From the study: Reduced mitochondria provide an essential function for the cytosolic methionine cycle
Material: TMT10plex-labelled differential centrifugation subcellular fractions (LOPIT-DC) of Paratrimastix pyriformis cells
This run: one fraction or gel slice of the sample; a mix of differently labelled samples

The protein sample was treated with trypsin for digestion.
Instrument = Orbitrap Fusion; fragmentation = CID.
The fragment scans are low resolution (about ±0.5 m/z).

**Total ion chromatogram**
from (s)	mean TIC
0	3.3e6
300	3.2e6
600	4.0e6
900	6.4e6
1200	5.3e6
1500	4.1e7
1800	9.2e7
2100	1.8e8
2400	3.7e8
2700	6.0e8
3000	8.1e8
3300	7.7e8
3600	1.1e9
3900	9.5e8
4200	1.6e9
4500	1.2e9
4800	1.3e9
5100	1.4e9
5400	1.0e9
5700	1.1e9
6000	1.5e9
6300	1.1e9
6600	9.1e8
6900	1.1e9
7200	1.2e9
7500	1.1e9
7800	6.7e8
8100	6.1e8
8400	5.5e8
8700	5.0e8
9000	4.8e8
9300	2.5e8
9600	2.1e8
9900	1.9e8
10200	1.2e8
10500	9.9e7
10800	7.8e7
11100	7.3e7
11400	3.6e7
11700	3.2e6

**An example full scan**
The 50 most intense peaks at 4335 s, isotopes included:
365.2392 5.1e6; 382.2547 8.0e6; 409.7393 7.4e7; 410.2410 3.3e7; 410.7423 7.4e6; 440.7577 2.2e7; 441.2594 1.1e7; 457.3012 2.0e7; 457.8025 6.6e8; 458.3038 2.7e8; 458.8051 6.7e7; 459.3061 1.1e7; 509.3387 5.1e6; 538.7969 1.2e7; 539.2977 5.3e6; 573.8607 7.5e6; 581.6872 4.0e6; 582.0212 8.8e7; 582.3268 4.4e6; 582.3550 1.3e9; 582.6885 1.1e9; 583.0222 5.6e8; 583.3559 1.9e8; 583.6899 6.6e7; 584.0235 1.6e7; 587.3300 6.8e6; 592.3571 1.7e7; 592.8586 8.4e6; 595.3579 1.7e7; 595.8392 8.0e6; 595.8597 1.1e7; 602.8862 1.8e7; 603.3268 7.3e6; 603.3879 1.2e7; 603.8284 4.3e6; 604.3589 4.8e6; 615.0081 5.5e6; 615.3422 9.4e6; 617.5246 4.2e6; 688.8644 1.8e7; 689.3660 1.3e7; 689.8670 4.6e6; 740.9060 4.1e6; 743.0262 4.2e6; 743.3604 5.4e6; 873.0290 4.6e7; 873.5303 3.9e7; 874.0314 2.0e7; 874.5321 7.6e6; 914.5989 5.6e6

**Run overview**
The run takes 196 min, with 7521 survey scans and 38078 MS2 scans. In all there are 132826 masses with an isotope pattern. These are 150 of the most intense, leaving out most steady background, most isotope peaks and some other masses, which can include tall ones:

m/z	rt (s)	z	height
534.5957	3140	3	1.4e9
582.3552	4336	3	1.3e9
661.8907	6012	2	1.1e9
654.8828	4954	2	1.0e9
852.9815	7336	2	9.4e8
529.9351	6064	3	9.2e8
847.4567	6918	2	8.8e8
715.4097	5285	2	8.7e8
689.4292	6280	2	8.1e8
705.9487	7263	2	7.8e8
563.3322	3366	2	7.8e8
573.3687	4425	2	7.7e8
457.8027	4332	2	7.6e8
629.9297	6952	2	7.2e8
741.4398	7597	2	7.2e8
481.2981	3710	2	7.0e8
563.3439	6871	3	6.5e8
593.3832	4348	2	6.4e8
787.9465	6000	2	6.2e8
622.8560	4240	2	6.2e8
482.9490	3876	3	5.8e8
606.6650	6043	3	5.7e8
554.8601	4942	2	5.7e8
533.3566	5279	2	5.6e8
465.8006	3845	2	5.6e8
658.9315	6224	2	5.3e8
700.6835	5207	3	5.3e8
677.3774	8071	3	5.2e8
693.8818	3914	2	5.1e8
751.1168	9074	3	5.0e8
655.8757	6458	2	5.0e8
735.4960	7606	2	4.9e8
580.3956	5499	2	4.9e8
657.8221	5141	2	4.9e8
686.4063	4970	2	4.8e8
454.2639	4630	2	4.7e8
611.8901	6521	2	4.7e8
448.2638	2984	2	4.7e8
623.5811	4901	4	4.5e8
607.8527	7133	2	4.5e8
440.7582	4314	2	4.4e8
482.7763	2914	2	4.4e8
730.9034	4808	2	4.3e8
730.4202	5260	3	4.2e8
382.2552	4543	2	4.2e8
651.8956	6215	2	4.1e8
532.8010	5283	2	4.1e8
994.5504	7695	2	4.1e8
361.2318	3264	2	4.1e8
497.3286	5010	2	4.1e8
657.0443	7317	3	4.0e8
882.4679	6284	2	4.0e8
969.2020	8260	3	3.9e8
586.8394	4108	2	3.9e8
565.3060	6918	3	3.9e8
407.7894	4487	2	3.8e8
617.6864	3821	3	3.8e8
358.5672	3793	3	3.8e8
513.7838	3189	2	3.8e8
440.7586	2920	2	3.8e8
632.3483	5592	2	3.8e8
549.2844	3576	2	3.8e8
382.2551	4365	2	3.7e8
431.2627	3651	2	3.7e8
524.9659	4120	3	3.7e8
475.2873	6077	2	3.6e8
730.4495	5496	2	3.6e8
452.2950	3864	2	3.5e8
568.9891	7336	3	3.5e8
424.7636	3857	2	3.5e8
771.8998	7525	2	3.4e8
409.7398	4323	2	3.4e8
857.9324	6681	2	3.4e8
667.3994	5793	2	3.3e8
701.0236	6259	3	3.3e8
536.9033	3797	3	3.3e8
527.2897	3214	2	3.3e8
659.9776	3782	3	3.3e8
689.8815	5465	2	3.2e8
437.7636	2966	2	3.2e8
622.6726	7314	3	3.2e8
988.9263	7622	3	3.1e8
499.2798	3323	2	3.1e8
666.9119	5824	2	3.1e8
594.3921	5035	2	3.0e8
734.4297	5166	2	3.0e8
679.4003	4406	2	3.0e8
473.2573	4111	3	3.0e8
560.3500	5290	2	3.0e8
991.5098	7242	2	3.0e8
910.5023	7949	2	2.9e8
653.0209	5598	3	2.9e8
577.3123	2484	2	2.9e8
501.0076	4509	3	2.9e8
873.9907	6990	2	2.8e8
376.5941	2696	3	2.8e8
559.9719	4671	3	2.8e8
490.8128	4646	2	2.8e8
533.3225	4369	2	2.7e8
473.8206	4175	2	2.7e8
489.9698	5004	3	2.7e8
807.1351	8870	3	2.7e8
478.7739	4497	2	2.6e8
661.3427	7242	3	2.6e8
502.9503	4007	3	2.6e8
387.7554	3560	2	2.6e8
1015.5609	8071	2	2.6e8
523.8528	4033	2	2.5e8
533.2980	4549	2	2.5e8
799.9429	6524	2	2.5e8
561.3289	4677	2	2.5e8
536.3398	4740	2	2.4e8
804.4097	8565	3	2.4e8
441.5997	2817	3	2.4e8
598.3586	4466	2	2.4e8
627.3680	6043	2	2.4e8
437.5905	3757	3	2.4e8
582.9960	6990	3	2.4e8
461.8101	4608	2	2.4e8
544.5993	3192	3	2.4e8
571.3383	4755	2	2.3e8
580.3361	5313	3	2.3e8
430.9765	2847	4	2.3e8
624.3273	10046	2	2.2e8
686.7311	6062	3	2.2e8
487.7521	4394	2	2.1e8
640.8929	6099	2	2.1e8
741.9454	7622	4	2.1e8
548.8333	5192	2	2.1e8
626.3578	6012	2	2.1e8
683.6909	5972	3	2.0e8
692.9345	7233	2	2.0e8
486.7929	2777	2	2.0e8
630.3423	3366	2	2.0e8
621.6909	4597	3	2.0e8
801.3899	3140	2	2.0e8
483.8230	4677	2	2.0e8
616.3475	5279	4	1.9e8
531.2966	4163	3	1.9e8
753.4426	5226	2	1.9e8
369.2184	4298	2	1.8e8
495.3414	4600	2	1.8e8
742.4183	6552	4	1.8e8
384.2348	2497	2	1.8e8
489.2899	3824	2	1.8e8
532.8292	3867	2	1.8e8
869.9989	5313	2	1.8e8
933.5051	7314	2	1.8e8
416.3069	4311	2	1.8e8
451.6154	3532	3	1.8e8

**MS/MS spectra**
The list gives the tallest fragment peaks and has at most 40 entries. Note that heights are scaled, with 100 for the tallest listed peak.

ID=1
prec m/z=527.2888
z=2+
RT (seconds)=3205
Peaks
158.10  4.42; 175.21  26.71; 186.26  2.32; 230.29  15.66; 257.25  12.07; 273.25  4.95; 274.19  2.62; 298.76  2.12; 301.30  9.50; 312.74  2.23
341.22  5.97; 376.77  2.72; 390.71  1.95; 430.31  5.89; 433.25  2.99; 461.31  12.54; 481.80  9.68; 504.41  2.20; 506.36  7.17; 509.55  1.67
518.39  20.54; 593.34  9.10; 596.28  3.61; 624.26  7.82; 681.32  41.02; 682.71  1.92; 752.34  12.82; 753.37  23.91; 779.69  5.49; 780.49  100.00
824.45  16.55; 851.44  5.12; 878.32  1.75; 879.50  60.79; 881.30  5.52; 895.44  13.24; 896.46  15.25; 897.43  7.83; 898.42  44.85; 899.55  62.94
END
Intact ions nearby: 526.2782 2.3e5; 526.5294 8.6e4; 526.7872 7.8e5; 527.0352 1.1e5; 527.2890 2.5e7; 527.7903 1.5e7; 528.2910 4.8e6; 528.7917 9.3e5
Matched peaks: y1-17 (158.10) | y1 (175.21) | y2-17 (257.25) | a1 (273.25) | y2 (274.19) | b1 (301.30) | y4 (430.31) | a2 (433.25) | b2 (461.31) | prec-18^2 (518.39) | y5 (593.34) | a3 (596.28) | b3 (624.26) | b4 (681.32) | y6 (753.37) | b5 (780.49) | a6 (851.44) | b6 (879.50)
Possible sequences:
1. [+229.1629]-AC[+57.0215]YGVVR: near certain, 99%
Source protein: 40S ribosomal protein S3 (PAPYR_4798, A0ABQ8ULE9)

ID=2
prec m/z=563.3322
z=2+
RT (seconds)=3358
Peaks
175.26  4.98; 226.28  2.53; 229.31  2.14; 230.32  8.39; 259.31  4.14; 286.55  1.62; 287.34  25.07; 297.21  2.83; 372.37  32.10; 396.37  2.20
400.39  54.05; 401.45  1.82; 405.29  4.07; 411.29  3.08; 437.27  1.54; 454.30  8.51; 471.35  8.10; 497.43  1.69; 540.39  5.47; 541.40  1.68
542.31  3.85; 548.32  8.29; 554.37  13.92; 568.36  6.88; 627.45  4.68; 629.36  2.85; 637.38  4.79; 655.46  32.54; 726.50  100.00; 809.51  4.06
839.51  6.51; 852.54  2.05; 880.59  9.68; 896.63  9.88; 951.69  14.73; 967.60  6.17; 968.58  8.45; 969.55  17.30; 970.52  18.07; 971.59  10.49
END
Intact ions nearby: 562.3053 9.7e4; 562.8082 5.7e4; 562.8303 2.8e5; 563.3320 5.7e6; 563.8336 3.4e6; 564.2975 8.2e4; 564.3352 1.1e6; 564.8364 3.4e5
Matched peaks: y1 (175.26) | y2-17 (229.31) | a1 (259.31) | b1 (287.34) | a2 (372.37) | b2 (400.39) | b2 iso1 (401.45) | y9-18^2 (411.29) | y5-17 (454.30) | y5 (471.35) | b3 (497.43) | prec-18^2 (554.37) | b4 (568.36) | a5 (627.45) | y7 (629.36) | b5-18 (637.38) | b5 (655.46) | y8 (726.50) | b7 (809.51) | y9 (839.51) | a8 (852.54) | b8 (880.59) | b9 (951.69)
Possible sequences:
1. [+229.1629]-GLPASPGAAR: near certain, 99%
Source protein: Pyruvate, phosphate dikinase (PPDK, A0SNX6)

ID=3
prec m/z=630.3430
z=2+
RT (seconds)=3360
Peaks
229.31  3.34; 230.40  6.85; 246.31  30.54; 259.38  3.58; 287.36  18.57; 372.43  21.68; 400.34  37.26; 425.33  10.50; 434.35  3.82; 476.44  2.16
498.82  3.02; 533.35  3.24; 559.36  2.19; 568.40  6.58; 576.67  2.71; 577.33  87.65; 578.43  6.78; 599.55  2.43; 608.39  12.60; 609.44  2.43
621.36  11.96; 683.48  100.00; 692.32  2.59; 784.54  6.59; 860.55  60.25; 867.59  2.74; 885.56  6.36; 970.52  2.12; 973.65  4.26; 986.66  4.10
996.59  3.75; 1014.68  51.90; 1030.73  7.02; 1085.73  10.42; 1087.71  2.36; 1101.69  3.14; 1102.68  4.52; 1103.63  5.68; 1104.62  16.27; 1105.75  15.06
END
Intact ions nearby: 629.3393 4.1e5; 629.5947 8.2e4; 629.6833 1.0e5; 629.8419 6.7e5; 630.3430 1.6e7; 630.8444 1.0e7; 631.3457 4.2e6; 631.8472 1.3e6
Matched peaks: y2-17 (229.31) | y2 (246.31) | a1 (259.38) | b1 (287.36) | a2 (372.43) | b2 (400.34) | y4 (476.44) | y5-18 (559.36) | b4 (568.40) | y5 (577.33) | y5 iso1 (578.43) | prec-18^2 (621.36) | b5 (683.48) | y6 (692.32) | b6 (784.54) | y8 (860.55) | b7-18 (867.59) | b7 (885.56) | y9 (973.65) | a8 (986.66) | b8-18 (996.59) | b8 (1014.68) | b9 (1085.73)
Possible sequences:
1. [+229.1629]-GLPADTTEAR: near certain, 99%
Source protein: Ribosome production factor 1 (PAPYR_6219, A0ABQ8UI52)

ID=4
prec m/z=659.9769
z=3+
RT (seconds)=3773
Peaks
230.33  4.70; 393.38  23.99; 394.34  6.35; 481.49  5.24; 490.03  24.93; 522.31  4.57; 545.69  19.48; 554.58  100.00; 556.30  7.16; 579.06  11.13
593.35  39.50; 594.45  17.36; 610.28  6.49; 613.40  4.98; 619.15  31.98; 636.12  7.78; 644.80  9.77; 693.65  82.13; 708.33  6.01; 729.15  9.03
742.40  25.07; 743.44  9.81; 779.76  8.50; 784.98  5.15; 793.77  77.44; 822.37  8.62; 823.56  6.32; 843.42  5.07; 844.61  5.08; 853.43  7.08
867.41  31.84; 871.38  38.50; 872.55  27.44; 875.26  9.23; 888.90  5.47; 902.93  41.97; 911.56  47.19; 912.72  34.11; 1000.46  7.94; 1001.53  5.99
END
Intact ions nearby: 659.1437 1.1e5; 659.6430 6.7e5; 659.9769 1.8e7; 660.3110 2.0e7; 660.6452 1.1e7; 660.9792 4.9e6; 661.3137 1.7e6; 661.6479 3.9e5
Matched peaks: y3 or b1 (393.38) | y8^2 (490.03) | y4 (522.31) | y9-17^2 or y9-18^2 (545.69) | y9^2 (554.58) | b2 (556.30) | b7^2 (579.06) | y5 (593.35) | y5 iso1 (594.45) | b3 (613.40) | y10^2 (619.15) | b8^2 (636.12) | b9^2 (693.65) | y6 (708.33) | b10^2 (729.15) | b4 (742.40) | b4 iso1 (743.44) | y13^2 or b11^2 (793.77) | y7 (822.37) | a5 (843.42) | b5-18 (853.43) | b5 (871.38) | b5 iso1 (872.55) | b6 (1000.46) | b6 iso1 (1001.53)
Possible sequences:
1. [+229.1629]-YYGEEERNDAEFAR: near certain, 99%
Source protein: Phosphoglycerate kinase (PGK, A0SNX2)

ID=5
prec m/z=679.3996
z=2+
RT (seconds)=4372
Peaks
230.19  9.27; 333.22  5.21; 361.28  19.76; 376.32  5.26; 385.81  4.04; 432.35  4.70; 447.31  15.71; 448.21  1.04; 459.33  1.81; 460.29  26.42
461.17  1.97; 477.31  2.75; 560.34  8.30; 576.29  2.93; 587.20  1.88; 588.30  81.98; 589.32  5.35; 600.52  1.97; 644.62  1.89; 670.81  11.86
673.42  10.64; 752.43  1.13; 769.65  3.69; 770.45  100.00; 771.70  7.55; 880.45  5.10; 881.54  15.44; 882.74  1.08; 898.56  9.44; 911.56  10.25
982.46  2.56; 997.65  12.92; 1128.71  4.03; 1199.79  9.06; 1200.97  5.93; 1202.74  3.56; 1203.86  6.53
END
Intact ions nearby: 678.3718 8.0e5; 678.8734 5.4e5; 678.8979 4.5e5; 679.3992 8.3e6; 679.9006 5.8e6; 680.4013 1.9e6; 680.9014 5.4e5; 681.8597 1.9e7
Matched peaks: a1 (333.22) | b1 (361.28) | y1 (376.32) | y5^2 (385.81) | a2 (432.35) | y2 (447.31) | y2 iso1 (448.21) | b2 (460.29) | b2 iso1 (461.17) | a3 (560.34) | y3 (576.29) | b3 (588.30) | b3 iso1 (589.32) | y4 (673.42) | y5-18 (752.43) | y5 (770.45) | y6-18 (880.45) | y6-17 (881.54) | y6 (898.56) | b6 (911.56) | b7 (982.46) | y7 (997.65)
Possible sequences:
1. [+229.1629]-MVQPPEAK[+229.1629]: near certain, 99%
Source protein: NAD(P) transhydrogenase, mitochondrial (PAPYR_8461, B0F474)

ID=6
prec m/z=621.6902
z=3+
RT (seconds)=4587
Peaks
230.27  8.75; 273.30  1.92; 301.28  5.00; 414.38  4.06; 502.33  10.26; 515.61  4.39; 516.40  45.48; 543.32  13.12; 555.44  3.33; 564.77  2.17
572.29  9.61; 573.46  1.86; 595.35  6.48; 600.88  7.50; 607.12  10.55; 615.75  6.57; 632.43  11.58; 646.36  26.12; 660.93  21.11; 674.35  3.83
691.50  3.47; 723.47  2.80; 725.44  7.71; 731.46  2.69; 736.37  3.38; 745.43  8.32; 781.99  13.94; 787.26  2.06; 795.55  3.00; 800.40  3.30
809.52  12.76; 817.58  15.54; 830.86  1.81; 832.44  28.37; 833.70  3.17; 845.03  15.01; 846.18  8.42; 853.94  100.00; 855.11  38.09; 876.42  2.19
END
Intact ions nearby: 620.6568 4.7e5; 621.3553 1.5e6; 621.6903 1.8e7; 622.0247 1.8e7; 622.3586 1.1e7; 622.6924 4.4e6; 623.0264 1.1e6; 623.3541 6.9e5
Matched peaks: a1 (273.30) | b1 (301.28) | b2 (414.38) | b5^2 (516.40) | b3 (543.32) | b6^2 (564.77) | y5 (572.29) | y5 iso1 (573.46) | y8^2 (595.35) | prec-18^3 (615.75) | b7^2 or a4 (646.36) | y9^2 (660.93) | b4 (674.35) | y10^2 (725.44) | b9^2 (745.43) | y11^2 (781.99) | b10^2 (809.52) | y7 (832.44) | b11^2 (845.03)
Possible sequences:
1. [+229.1629]-ALEMK[+229.1629]PYPTQAR: near certain, 99%
Source protein: Pyruvate:ferredoxin oxidoreductase (PAPYR_5359, A0ABQ8UHW7)

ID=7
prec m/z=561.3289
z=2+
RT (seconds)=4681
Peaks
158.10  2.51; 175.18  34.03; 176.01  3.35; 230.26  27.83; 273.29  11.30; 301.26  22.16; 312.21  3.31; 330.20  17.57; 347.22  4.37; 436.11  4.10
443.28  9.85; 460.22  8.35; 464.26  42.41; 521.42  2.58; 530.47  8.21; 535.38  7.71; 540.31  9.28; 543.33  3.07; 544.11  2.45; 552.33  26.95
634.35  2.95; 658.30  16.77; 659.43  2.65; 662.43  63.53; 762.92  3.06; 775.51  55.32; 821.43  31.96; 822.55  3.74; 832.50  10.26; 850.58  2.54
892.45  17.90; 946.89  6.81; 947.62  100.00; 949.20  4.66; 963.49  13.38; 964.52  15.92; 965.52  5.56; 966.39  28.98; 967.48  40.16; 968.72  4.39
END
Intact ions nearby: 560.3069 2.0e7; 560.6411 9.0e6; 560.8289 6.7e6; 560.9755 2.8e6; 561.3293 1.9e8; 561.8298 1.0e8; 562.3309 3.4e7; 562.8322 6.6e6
Matched peaks: y1-17 (158.10) | y1 (175.18) | a1 (273.29) | b1 (301.26) | y3-17 or y6^2 (330.20) | y3 (347.22) | y4-17 (443.28) | y4 (460.22) | b2 (464.26) | a3 (535.38) | prec-18^2 (552.33) | a4 (634.35) | y6 (658.30) | y6 iso1 (659.43) | b4 (662.43) | b5 (775.51) | y7 (821.43) | y7 iso1 (822.55) | b6 (832.50) | b7 (947.62)
Possible sequences:
1. [+229.1629]-AYVVIGDR: near certain, 99%
Source protein: Small ribosomal subunit protein uS5 (PAPYR_3438, A0ABQ9YN29)

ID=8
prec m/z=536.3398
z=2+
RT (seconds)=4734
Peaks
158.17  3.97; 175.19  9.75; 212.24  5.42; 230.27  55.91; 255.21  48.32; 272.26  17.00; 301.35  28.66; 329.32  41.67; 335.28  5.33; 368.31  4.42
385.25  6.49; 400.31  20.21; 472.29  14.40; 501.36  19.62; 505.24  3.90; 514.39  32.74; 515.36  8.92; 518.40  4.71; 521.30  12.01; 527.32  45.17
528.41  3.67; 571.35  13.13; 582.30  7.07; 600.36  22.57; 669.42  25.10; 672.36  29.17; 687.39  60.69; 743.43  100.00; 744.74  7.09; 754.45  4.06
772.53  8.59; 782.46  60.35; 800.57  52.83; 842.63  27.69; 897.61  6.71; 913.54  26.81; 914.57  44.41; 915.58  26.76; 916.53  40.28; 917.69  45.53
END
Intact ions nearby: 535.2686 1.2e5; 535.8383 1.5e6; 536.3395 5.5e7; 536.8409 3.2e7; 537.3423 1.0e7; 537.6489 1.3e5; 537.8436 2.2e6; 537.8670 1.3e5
Matched peaks: y1-17 (158.17) | y1 (175.19) | y2 (272.26) | a1 (301.35) | b1 (329.32) | y3-17 (368.31) | y3 (385.25) | b2 (400.31) | y4 (472.29) | b3 (501.36) | prec-18^2 (527.32) | y5 (571.35) | b4-18 (582.30) | b4 (600.36) | b5-18 (669.42) | y6 (672.36) | b5 (687.39) | y7 (743.43) | a6 (772.53) | b6-18 (782.46) | b6 (800.57) | b7 (897.61)
Possible sequences:
1. [+229.1629]-VATVSLPR: near certain, 99%
Source protein: Trypsin (P00761, Sus scrofa), a common contaminant

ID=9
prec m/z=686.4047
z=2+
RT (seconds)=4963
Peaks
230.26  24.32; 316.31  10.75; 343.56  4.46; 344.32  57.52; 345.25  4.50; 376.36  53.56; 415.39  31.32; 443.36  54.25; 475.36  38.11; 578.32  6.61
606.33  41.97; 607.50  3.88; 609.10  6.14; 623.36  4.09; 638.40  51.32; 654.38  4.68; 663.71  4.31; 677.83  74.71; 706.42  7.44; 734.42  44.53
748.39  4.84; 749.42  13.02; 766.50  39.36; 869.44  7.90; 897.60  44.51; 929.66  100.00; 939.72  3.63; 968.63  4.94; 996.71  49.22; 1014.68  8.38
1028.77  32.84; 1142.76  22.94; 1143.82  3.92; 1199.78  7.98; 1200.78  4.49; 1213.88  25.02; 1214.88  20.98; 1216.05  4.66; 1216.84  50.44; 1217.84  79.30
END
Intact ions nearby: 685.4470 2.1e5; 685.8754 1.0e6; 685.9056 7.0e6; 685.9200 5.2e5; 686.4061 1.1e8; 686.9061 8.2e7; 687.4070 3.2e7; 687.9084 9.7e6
Matched peaks: a1 (316.31) | b1 (344.32) | y1 (376.36) | a2 (415.39) | b2 (443.36) | y2 (475.36) | a3 (578.32) | b3 (606.33) | b3 iso1 (607.50) | y3 (638.40) | prec-18^2 (677.83) | a4 (706.42) | b4 (734.42) | y4-18 (748.39) | y4-17 (749.42) | y4 (766.50) | a5 (869.44) | b5 (897.60) | y5 (929.66) | a6 (968.63) | b6 (996.71) | y6 (1028.77)
Possible sequences:
1. [+229.1629]-NVYQYVK[+229.1629]: near certain, 99%
Source protein: Ribosomal protein L34e (PAPYR_1275, A0ABQ8USI9)

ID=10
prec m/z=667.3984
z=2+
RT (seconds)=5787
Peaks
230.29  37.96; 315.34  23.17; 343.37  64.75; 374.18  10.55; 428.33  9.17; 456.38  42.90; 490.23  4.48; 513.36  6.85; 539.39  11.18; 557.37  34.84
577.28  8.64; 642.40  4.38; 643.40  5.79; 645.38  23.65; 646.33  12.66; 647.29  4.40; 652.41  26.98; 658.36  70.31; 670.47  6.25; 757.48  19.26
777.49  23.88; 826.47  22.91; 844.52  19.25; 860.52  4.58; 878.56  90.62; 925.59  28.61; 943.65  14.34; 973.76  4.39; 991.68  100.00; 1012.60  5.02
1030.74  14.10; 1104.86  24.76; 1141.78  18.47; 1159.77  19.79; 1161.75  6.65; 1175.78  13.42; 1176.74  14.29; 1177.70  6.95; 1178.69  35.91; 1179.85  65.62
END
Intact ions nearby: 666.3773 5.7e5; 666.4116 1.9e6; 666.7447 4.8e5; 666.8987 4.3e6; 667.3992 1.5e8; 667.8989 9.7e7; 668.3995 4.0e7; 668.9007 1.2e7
Matched peaks: a1 (315.34) | b1 (343.37) | y3-17 (374.18) | a2 (428.33) | b2 (456.38) | y4 (490.23) | b3-18 (539.39) | b3 (557.37) | y5 (577.28) | b4-18 (652.41) | prec-18^2 (658.36) | b4 (670.47) | b5 (757.48) | y7 (777.49) | b6 (844.52) | y8-18 (860.52) | y8 (878.56) | b7-18 (925.59) | b7 (943.65) | y9-18 (973.76) | y9 (991.68) | b8-18 (1012.60) | b8 (1030.74) | b9-18 (1141.78) | b9 (1159.77)
Possible sequences:
1. [+229.1629]-LITISSVSER: near certain, 99%
Source protein: 40S ribosomal protein S25 (PAPYR_1812, A0ABQ8UUD8)

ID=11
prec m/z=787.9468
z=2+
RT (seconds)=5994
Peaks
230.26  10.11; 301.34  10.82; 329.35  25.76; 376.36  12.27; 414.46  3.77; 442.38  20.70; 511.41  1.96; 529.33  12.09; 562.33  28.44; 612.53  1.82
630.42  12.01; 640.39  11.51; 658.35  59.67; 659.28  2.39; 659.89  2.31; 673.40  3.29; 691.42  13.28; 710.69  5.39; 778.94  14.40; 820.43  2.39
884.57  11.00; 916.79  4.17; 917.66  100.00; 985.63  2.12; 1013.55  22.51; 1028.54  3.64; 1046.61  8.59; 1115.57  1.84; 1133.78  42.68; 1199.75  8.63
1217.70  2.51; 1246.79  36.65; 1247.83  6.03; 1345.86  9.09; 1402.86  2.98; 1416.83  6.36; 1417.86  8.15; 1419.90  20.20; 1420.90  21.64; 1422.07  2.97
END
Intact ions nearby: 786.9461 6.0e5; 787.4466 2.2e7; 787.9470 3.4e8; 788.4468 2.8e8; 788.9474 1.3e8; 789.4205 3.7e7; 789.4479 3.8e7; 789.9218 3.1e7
Matched peaks: a1 (301.34) | b1 (329.35) | y1 (376.36) | a2 (414.46) | b2 (442.38) | b3-18 (511.41) | b3 (529.33) | y2 (562.33) | a4 (630.42) | b4-18 (640.39) | b4 (658.35) | b4 iso1 (659.28) | y3-18 (673.40) | y3 (691.42) | prec-18^2 (778.94) | y4 (820.43) | b6 (884.57) | y5 (917.66) | a7 (985.63) | b7 (1013.55) | y6-18 (1028.54) | y6 (1046.61) | y7-18 (1115.57) | y7 (1133.78) | b8 (1199.75) | y8 (1246.79) | y8 iso1 (1247.83)
Possible sequences:
1. [+229.1629]-VISEPEEWK[+229.1629]: near certain, 99%
Source protein: 40S ribosomal protein S18 (PAPYR_10026, A0ABQ8U6V7)

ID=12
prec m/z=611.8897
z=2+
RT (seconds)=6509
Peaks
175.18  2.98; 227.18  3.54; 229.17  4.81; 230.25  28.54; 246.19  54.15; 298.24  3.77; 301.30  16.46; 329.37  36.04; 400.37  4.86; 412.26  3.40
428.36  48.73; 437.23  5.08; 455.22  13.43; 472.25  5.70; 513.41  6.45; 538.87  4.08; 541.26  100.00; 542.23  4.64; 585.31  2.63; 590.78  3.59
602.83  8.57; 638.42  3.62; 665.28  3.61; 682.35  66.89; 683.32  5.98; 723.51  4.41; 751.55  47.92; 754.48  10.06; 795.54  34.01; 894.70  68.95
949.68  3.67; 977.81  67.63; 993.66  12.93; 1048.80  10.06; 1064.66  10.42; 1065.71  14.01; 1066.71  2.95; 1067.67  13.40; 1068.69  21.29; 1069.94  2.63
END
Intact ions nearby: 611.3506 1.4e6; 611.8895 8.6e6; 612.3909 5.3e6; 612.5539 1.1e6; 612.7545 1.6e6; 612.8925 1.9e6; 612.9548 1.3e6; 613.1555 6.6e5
Matched peaks: y1 (175.18) | y2-17 (229.17) | y2 (246.19) | a1 (301.30) | b1 (329.37) | a2 (400.37) | b2 (428.36) | y4-17 (455.22) | y4 (472.25) | a3 (513.41) | b3 (541.26) | b3 iso1 (542.23) | y5 (585.31) | prec-18^2 (602.83) | b4 (638.42) | y6-17 (665.28) | y6 (682.35) | y6 iso1 (683.32) | a5 (723.51) | b5 (751.55) | y7 (795.54) | y8 (894.70) | a7 (949.68) | b7 (977.81) | b8 (1048.80)
Possible sequences:
1. [+229.1629]-VVIPLPEAR: near certain, 99%
Source protein: Hyaluronan/mRNA-binding protein domain-containing protein (PAPYR_10430, A0ABQ8U5Z8)

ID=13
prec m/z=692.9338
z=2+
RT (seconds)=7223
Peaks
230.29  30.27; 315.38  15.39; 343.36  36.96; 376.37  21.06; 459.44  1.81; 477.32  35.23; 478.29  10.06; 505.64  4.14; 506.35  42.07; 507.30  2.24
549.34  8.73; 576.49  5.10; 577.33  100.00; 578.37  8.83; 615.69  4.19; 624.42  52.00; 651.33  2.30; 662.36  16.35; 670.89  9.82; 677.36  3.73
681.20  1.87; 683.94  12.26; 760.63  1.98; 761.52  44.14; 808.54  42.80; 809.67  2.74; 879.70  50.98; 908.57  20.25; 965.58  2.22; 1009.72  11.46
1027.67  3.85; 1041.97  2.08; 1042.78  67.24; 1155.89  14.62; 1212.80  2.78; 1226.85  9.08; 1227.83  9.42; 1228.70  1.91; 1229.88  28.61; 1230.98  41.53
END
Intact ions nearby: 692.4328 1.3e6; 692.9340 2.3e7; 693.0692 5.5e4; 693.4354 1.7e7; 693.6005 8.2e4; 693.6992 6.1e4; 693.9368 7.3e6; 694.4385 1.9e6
Matched peaks: a1 (315.38) | b1 (343.36) | y1 (376.37) | y2-18 (459.44) | y2 (477.32) | b2 (506.35) | b2 iso1 (507.30) | a3 (549.34) | b3 (577.33) | b3 iso1 (578.37) | y3 (624.42) | y4-18 (677.36) | prec-18^2 (683.94) | b5 (761.52) | y5 (808.54) | y5 iso1 (809.67) | y6 (879.70) | b6 (908.57) | b7 (1009.72) | y7 (1042.78)
Possible sequences:
1. [+229.1629]-LYAIAFTK[+229.1629]: near certain, 99%
Source protein: Small ribosomal subunit protein eS1 (PAPYR_7899, A0ABQ9YMN6)

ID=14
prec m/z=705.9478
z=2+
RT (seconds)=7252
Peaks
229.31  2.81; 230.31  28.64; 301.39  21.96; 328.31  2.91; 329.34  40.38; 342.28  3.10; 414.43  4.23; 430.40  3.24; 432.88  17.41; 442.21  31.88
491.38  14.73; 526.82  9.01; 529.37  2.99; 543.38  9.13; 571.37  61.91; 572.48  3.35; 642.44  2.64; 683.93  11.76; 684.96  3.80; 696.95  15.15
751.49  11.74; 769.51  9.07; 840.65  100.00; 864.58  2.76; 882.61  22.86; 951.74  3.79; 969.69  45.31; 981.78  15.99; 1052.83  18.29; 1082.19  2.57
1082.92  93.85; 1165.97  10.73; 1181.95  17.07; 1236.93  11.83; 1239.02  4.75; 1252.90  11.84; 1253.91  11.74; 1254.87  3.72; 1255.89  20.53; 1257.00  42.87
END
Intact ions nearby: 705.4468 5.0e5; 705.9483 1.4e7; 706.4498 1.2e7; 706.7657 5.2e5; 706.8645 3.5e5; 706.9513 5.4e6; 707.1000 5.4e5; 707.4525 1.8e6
Matched peaks: y2-17 (229.31) | a1 (301.39) | b1 (329.34) | y3-17 (342.28) | a2 (414.43) | y4 (430.40) | b2 (442.21) | y5 (529.37) | a3 (543.38) | b3 (571.37) | b3 iso1 (572.48) | y6 (642.44) | prec-18^2 (696.95) | b5-18 (751.49) | b5 (769.51) | y8 (840.65) | b6-18 (864.58) | b6 (882.61) | y9-18 (951.74) | y9 (969.69) | b7 (981.78) | b8 (1052.83) | y10 (1082.92) | b9 (1165.97) | b10 (1236.93)
Possible sequences:
1. [+229.1629]-VIEPTLVALAR: near certain, 99%
Source protein: Ubiquitin-60S ribosomal protein L40 (PAPYR_2168, A0ABQ8UVH7)

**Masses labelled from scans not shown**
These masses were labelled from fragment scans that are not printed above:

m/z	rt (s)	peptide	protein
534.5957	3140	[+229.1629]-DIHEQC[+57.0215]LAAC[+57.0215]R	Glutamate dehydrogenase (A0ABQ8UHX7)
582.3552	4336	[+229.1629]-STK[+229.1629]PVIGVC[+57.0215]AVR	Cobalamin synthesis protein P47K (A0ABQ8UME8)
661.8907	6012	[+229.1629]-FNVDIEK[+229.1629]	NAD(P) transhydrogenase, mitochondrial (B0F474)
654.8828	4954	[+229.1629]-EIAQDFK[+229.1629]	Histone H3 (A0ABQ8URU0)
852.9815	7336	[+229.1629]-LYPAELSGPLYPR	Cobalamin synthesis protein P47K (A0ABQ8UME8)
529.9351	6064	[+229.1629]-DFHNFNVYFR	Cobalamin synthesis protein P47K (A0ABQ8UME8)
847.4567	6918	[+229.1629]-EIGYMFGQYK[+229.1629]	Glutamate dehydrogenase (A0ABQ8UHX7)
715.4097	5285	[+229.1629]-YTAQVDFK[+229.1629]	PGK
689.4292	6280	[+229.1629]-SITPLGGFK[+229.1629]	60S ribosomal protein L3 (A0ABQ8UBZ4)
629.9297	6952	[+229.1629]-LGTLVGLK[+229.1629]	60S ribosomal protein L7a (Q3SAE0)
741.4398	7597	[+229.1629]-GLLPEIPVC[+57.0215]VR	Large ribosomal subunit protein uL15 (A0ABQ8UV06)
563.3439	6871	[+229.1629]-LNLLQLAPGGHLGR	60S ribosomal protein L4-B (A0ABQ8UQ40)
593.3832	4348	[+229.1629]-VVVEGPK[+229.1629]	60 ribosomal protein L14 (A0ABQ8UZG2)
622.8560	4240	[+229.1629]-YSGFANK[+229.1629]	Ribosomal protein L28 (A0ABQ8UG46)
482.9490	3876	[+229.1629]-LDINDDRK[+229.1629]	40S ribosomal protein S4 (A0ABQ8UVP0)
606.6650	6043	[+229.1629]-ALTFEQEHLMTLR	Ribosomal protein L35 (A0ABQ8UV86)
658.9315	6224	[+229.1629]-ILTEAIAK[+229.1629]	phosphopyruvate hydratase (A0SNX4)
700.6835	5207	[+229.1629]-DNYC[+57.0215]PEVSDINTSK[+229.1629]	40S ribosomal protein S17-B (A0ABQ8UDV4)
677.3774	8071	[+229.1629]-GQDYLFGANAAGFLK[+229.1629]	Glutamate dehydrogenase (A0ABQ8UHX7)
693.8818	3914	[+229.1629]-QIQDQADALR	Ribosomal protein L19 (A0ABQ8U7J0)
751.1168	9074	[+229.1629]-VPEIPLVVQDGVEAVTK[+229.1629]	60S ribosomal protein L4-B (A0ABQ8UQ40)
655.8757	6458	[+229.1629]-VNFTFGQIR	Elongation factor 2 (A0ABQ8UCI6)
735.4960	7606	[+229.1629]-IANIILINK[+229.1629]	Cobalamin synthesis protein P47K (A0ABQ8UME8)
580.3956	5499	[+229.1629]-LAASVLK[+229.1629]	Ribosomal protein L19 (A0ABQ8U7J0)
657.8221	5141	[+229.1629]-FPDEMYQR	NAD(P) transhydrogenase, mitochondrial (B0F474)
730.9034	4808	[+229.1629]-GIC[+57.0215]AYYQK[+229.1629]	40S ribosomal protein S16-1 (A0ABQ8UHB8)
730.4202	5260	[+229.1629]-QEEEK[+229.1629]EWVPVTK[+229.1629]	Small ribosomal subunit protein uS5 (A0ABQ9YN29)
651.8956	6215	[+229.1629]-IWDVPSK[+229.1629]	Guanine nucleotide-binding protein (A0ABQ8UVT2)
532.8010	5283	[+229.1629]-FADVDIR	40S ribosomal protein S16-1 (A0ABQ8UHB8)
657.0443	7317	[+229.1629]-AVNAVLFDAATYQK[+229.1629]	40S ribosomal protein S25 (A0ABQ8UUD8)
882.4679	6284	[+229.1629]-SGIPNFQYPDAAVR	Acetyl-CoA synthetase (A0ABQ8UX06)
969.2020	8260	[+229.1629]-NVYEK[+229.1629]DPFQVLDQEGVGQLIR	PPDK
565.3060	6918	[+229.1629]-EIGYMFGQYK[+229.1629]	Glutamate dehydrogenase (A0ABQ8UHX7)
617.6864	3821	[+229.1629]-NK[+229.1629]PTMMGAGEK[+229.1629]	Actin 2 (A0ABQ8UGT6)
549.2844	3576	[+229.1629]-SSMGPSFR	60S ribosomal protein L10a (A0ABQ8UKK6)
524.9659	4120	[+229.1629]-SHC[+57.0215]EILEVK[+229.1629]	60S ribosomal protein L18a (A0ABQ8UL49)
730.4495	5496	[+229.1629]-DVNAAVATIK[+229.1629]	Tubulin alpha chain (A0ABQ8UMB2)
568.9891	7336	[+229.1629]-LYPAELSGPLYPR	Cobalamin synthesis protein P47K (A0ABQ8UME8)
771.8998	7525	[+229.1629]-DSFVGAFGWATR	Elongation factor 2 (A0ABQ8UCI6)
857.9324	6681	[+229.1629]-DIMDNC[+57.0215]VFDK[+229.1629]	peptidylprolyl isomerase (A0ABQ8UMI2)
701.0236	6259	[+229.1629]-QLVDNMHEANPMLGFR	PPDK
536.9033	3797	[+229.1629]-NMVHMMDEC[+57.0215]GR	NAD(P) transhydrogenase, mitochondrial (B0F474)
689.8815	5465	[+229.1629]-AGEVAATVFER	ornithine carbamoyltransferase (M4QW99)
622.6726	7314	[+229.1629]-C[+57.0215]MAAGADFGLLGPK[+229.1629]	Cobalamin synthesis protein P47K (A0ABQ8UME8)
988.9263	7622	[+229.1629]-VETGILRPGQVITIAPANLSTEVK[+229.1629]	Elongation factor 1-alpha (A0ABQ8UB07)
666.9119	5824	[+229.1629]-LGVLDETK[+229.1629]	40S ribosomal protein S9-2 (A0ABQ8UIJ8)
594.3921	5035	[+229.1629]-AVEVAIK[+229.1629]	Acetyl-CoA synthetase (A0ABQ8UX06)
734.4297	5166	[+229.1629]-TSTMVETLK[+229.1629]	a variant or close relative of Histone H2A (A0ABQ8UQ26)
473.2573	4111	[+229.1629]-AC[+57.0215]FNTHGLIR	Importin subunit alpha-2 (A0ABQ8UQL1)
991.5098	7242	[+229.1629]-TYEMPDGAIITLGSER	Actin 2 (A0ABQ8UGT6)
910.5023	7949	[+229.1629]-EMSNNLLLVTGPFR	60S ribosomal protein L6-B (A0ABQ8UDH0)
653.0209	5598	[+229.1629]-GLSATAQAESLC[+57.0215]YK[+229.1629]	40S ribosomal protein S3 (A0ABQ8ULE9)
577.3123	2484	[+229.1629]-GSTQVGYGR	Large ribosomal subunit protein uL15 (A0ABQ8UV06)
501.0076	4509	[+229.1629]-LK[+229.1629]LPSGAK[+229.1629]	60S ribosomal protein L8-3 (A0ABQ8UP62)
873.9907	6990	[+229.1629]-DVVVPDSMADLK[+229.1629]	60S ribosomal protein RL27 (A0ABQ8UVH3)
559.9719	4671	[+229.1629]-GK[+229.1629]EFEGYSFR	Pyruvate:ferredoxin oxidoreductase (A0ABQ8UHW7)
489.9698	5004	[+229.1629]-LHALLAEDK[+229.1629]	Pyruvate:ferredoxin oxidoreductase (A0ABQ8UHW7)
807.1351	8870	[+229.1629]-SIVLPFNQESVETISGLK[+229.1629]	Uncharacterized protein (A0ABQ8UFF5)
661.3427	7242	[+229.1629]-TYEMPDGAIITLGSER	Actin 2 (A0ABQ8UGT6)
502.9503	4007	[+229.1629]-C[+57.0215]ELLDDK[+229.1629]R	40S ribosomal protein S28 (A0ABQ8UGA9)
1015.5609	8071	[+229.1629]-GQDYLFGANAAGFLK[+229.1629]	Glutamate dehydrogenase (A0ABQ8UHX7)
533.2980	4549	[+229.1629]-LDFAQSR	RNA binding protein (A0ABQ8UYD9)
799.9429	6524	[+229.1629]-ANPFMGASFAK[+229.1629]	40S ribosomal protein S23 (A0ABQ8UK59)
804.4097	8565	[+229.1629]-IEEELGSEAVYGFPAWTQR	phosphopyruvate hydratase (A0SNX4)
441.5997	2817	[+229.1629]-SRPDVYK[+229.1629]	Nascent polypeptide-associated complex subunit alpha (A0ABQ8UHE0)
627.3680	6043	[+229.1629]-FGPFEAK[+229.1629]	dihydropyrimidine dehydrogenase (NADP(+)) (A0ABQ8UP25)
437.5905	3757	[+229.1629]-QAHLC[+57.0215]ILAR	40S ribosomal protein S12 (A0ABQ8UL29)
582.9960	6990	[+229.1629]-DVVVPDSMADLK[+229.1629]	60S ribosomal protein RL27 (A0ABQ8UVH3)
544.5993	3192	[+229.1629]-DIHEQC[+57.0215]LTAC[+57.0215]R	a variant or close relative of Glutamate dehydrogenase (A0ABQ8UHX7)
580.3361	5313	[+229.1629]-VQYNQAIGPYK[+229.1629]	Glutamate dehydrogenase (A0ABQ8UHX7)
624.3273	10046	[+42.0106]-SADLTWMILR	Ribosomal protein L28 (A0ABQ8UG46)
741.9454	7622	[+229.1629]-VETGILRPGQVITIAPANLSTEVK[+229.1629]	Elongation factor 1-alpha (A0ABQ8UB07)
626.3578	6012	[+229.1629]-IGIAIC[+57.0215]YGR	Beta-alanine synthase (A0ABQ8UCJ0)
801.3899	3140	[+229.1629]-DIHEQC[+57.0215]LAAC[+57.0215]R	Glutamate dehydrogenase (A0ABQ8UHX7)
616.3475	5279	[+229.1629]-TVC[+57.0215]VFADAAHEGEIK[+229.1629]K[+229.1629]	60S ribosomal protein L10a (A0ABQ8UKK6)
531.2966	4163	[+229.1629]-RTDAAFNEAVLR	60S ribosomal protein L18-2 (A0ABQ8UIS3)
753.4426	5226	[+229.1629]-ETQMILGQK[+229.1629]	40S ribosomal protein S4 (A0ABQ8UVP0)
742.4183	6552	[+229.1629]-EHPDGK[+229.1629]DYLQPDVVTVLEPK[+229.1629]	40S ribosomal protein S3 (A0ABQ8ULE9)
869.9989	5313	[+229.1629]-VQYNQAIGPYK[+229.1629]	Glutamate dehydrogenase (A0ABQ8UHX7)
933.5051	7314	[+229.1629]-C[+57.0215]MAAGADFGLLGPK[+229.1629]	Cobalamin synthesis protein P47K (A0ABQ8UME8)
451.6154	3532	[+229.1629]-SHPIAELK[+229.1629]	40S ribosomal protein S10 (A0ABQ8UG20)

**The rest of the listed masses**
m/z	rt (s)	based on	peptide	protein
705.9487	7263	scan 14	[+229.1629]-VIEPTLVALAR	Ubiquitin-60S ribosomal protein L40 (A0ABQ8UVH7)
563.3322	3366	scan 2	[+229.1629]-GLPASPGAAR	PPDK
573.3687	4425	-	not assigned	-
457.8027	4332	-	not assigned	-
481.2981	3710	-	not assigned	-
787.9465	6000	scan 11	[+229.1629]-VISEPEEWK[+229.1629]	40S ribosomal protein S18 (A0ABQ8U6V7)
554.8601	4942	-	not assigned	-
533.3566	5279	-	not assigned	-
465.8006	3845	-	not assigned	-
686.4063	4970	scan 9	[+229.1629]-NVYQYVK[+229.1629]	Ribosomal protein L34e (A0ABQ8USI9)
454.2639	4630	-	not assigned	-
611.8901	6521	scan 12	[+229.1629]-VVIPLPEAR	Hyaluronan/mRNA-binding protein domain-containing protein (A0ABQ8U5Z8)
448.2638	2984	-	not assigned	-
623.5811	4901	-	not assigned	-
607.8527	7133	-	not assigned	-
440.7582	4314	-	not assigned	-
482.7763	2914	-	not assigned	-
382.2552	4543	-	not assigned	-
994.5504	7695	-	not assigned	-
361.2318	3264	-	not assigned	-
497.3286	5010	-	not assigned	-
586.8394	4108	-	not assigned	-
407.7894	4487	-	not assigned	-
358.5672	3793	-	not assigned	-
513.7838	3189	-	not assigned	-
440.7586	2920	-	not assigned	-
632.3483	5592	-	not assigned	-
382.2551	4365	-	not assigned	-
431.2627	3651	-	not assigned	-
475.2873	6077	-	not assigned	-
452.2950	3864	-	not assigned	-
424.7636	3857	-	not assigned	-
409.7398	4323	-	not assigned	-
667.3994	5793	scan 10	[+229.1629]-LITISSVSER	40S ribosomal protein S25 (A0ABQ8UUD8)
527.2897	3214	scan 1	[+229.1629]-AC[+57.0215]YGVVR	40S ribosomal protein S3 (A0ABQ8ULE9)
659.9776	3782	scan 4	[+229.1629]-YYGEEERNDAEFAR	PGK
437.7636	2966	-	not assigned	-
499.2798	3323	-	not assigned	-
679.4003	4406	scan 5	[+229.1629]-MVQPPEAK[+229.1629]	NAD(P) transhydrogenase, mitochondrial (B0F474)
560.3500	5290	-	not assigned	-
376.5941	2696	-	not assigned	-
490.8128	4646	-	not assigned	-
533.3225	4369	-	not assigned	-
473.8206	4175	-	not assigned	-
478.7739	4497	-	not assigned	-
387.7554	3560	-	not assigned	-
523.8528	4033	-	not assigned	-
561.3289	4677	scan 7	[+229.1629]-AYVVIGDR	Small ribosomal subunit protein uS5 (A0ABQ9YN29)
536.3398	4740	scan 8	[+229.1629]-VATVSLPR	Trypsin (P00761) of Sus scrofa, a contaminant
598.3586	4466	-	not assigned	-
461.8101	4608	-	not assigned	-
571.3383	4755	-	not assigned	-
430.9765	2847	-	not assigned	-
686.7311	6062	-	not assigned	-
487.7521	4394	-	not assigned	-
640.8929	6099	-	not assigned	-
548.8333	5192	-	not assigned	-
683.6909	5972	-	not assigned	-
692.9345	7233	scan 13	[+229.1629]-LYAIAFTK[+229.1629]	Small ribosomal subunit protein eS1 (A0ABQ9YMN6)
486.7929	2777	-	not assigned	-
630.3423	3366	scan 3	[+229.1629]-GLPADTTEAR	Ribosome production factor 1 (A0ABQ8UI52)
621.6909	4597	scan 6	[+229.1629]-ALEMK[+229.1629]PYPTQAR	Pyruvate:ferredoxin oxidoreductase (A0ABQ8UHW7)
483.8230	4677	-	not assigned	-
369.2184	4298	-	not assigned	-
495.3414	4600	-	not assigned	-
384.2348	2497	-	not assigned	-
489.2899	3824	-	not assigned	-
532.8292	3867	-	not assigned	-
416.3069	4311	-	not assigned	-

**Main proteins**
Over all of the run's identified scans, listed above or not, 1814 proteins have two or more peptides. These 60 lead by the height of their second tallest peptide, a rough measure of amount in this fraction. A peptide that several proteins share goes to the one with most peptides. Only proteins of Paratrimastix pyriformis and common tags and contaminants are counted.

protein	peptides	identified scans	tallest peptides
Cobalamin synthesis protein P47K (PAPYR_6463, A0ABQ8UME8)	39	93	1.3e9 9.4e8 9.2e8
Glutamate dehydrogenase (PAPYR_6291, A0ABQ8UHX7)	62	129	1.4e9 8.8e8 5.2e8
60S ribosomal protein L4-B (PAPYR_3199, A0ABQ8UQ40)	22	33	6.5e8 5.0e8 5.9e7
NAD(P) transhydrogenase, mitochondrial (PAPYR_8461, B0F474)	55	135	1.1e9 4.9e8 4.1e8
Ribosomal protein L19 (PAPYR_10548, A0ABQ8U7J0)	12	15	5.1e8 4.9e8 1.0e8
40S ribosomal protein S16-1 (PAPYR_5594, A0ABQ8UHB8)	6	11	4.3e8 4.1e8 4.4e7
Pyruvate, phosphate dikinase (PPDK, A0SNX6)	75	119	7.8e8 3.9e8 3.3e8
Elongation factor 2 (PAPYR_8680, A0ABQ8UCI6)	44	56	5.0e8 3.4e8 1.3e8
Phosphoglycerate kinase (PGK, A0SNX2)	29	43	8.7e8 3.3e8 1.7e8
40S ribosomal protein S25 (PAPYR_1812, A0ABQ8UUD8)	14	20	4.0e8 3.3e8 3.6e7
Acetyl-CoA synthetase (PAPYR_1269, A0ABQ8UX06)	41	56	4.0e8 3.0e8 1.7e8
40S ribosomal protein S3 (PAPYR_4798, A0ABQ8ULE9)	16	27	3.3e8 2.9e8 1.8e8
Large ribosomal subunit protein uL15 (PAPYR_1399, A0ABQ8UV06)	7	13	7.2e8 2.9e8 1.2e8
Pyruvate:ferredoxin oxidoreductase (PAPYR_5359, A0ABQ8UHW7)	70	97	2.8e8 2.7e8 2.0e8
Actin 2 (PAPYR_5869, A0ABQ8UGT6)	22	42	3.8e8 2.6e8 7.7e7
Small ribosomal subunit protein uS5 (PAPYR_3438, A0ABQ9YN29)	26	30	4.2e8 2.5e8 8.0e7
phosphopyruvate hydratase (PAPYR_1396, A0SNX4)	19	24	5.3e8 2.4e8 1.3e7
Ribosomal protein L28 (PAPYR_7201, A0ABQ8UG46)	10	36	6.2e8 2.2e8 2.6e7
40S ribosomal protein S4 (PAPYR_1724, A0ABQ8UVP0)	14	22	5.8e8 1.9e8 5.7e7
60S ribosomal protein L10a (PAPYR_5675, A0ABQ8UKK6)	13	15	3.8e8 1.9e8 8.7e6
40S ribosomal protein S15a (PAPYR_7489, A0ABQ8UJZ8)	17	34	1.8e8 1.6e8 1.6e7
Nascent polypeptide-associated complex subunit alpha (PAPYR_5623, A0ABQ8UHE0)	11	15	2.4e8 1.6e8 4.3e7
DNA helicase (PAPYR_5678, A0ABQ8ULA4)	21	24	1.7e8 1.5e8 2.2e7
60S ribosomal protein L18-2 (PAPYR_6502, A0ABQ8UIS3)	7	9	1.9e8 1.5e8 1.0e8
Histone H2A (PAPYR_2295, A0ABQ8UQ26)	15	23	3.0e8 1.4e8 5.2e7
Nucleolin S homeolog (PAPYR_8034, A0ABQ8UBH7)	27	40	1.4e8 1.3e8 4.5e7
Small ribosomal subunit protein eS1 (PAPYR_7899, A0ABQ9YMN6)	19	23	2.0e8 1.3e8 1.2e8
40S ribosomal protein S12 (PAPYR_5805, A0ABQ8UL29)	8	10	2.4e8 1.3e8 2.5e7
40S ribosomal protein S18 (PAPYR_10026, A0ABQ8U6V7)	8	9	6.2e8 1.3e8 8.1e7
60S ribosomal protein L8-3 (PAPYR_2809, A0ABQ8UP62)	21	27	2.9e8 1.2e8 1.9e7
Luminal-binding protein 4 (PAPYR_3039, A0ABQ8UTB7)	17	20	1.2e8 1.2e8 6.2e7
Calnexin 1 (PAPYR_8154, A0ABQ8UFE8)	13	18	1.7e8 1.2e8 3.8e7
dihydropyrimidine dehydrogenase (NADP(+)) (PAPYR_2780, A0ABQ8UP25)	42	50	2.4e8 1.1e8 1.1e8
Ribosome production factor 1 (PAPYR_6219, A0ABQ8UI52)	39	42	2.0e8 1.1e8 6.9e7
Aconitate hydratase, mitochondrial (PAPYR_5378, A0ABQ8UQ67)	29	40	1.7e8 1.1e8 6.6e7
40S ribosomal protein S9-2 (PAPYR_5108, A0ABQ8UIJ8)	13	13	3.1e8 1.1e8 9.8e7
Importin subunit alpha-2 (PAPYR_2964, A0ABQ8UQL1)	7	9	3.0e8 1.1e8 5.6e7
Membrane protein (PAPYR_5999, A0ABQ8ULF5)	5	8	1.3e8 1.1e8 1.4e7
Beta-alanine synthase (PAPYR_7641, A0ABQ8UCJ0)	25	30	2.1e8 1.0e8 6.6e6
Vacuolar proton pump subunit B (PAPYR_10012, A0ABQ8U8N5)	14	17	1.4e8 1.0e8 2.8e7
Formimidoyltransferase-cyclodeaminase (PAPYR_10839, A0ABQ8U6W1)	15	28	1.4e8 9.8e7 7.4e7
Histone H2B (PAPYR_3997, A0ABQ8UJD0)	12	14	1.5e8 9.6e7 2.5e7
Citrate lyase alpha chain (PAPYR_9652, A0ABQ8U7X2)	36	52	9.5e7 9.4e7 6.8e7
Acetyl-CoA synthetase (PAPYR_6378, A0ABQ8UIG0)	26	35	9.8e7 8.9e7 6.7e7
Tubulin beta chain (PAPYR_744, A0ABQ8UUD6)	24	34	1.2e8 8.7e7 4.7e7
Succinate-semialdehyde dehydrogenase, mitochondrial (PAPYR_1290, A0ABQ8UUA1)	15	18	8.9e7 8.6e7 3.1e7
Elongation factor 1-alpha (PAPYR_8223, A0ABQ8UB07)	15	19	3.1e8 8.4e7 2.4e7
dihydropyrimidine dehydrogenase (NADP(+)) (PAPYR_7651, A0ABQ8UI72)	20	26	8.8e7 8.1e7 7.3e7
Histone H3 (PAPYR_2629, A0ABQ8URU0)	4	5	1.0e9 7.6e7 1.5e7
Glyceraldehyde-3-phosphate dehydrogenase (GAPDH3, A0SNX1)	34	58	1.5e8 7.5e7 7.0e7
60S ribosomal protein L10 (PAPYR_5334, A0ABQ8UHV8)	15	17	9.2e7 7.4e7 1.7e7
peptidylprolyl isomerase (PAPYR_6944, A0ABQ8UJG5)	6	9	1.0e8 7.3e7 4.5e7
Keratin, type I cytoskeletal 10 (KRT10, P13645, Homo sapiens), a common contaminant	17	22	1.2e8 7.1e7 4.5e7
40S ribosomal protein S23 (PAPYR_5331, A0ABQ8UK59)	2	13	2.5e8 6.6e7
Aminoacyl-histidine dipeptidase (PAPYR_4967, A0ABQ8UIW2)	15	19	8.0e7 6.2e7 2.8e7
fructose-bisphosphate aldolase (FBA, A0SNW9)	10	12	1.0e8 6.1e7 1.7e7
V-type proton ATPase subunit (PAPYR_3653, A0ABQ8UM46)	9	10	1.3e8 6.1e7 9.4e6
4-alpha-glucanotransferase (PAPYR_1866, A0ABQ8UTR8)	24	29	6.2e7 5.9e7 3.8e7
Ribonuclease TUDOR 1 (PAPYR_394, A0ABQ8UVL2)	20	22	6.2e7 5.8e7 3.0e7
Keratin, type II cytoskeletal 1 (KRT1, P04264, Homo sapiens), a common contaminant	12	19	9.6e7 5.5e7 8.8e6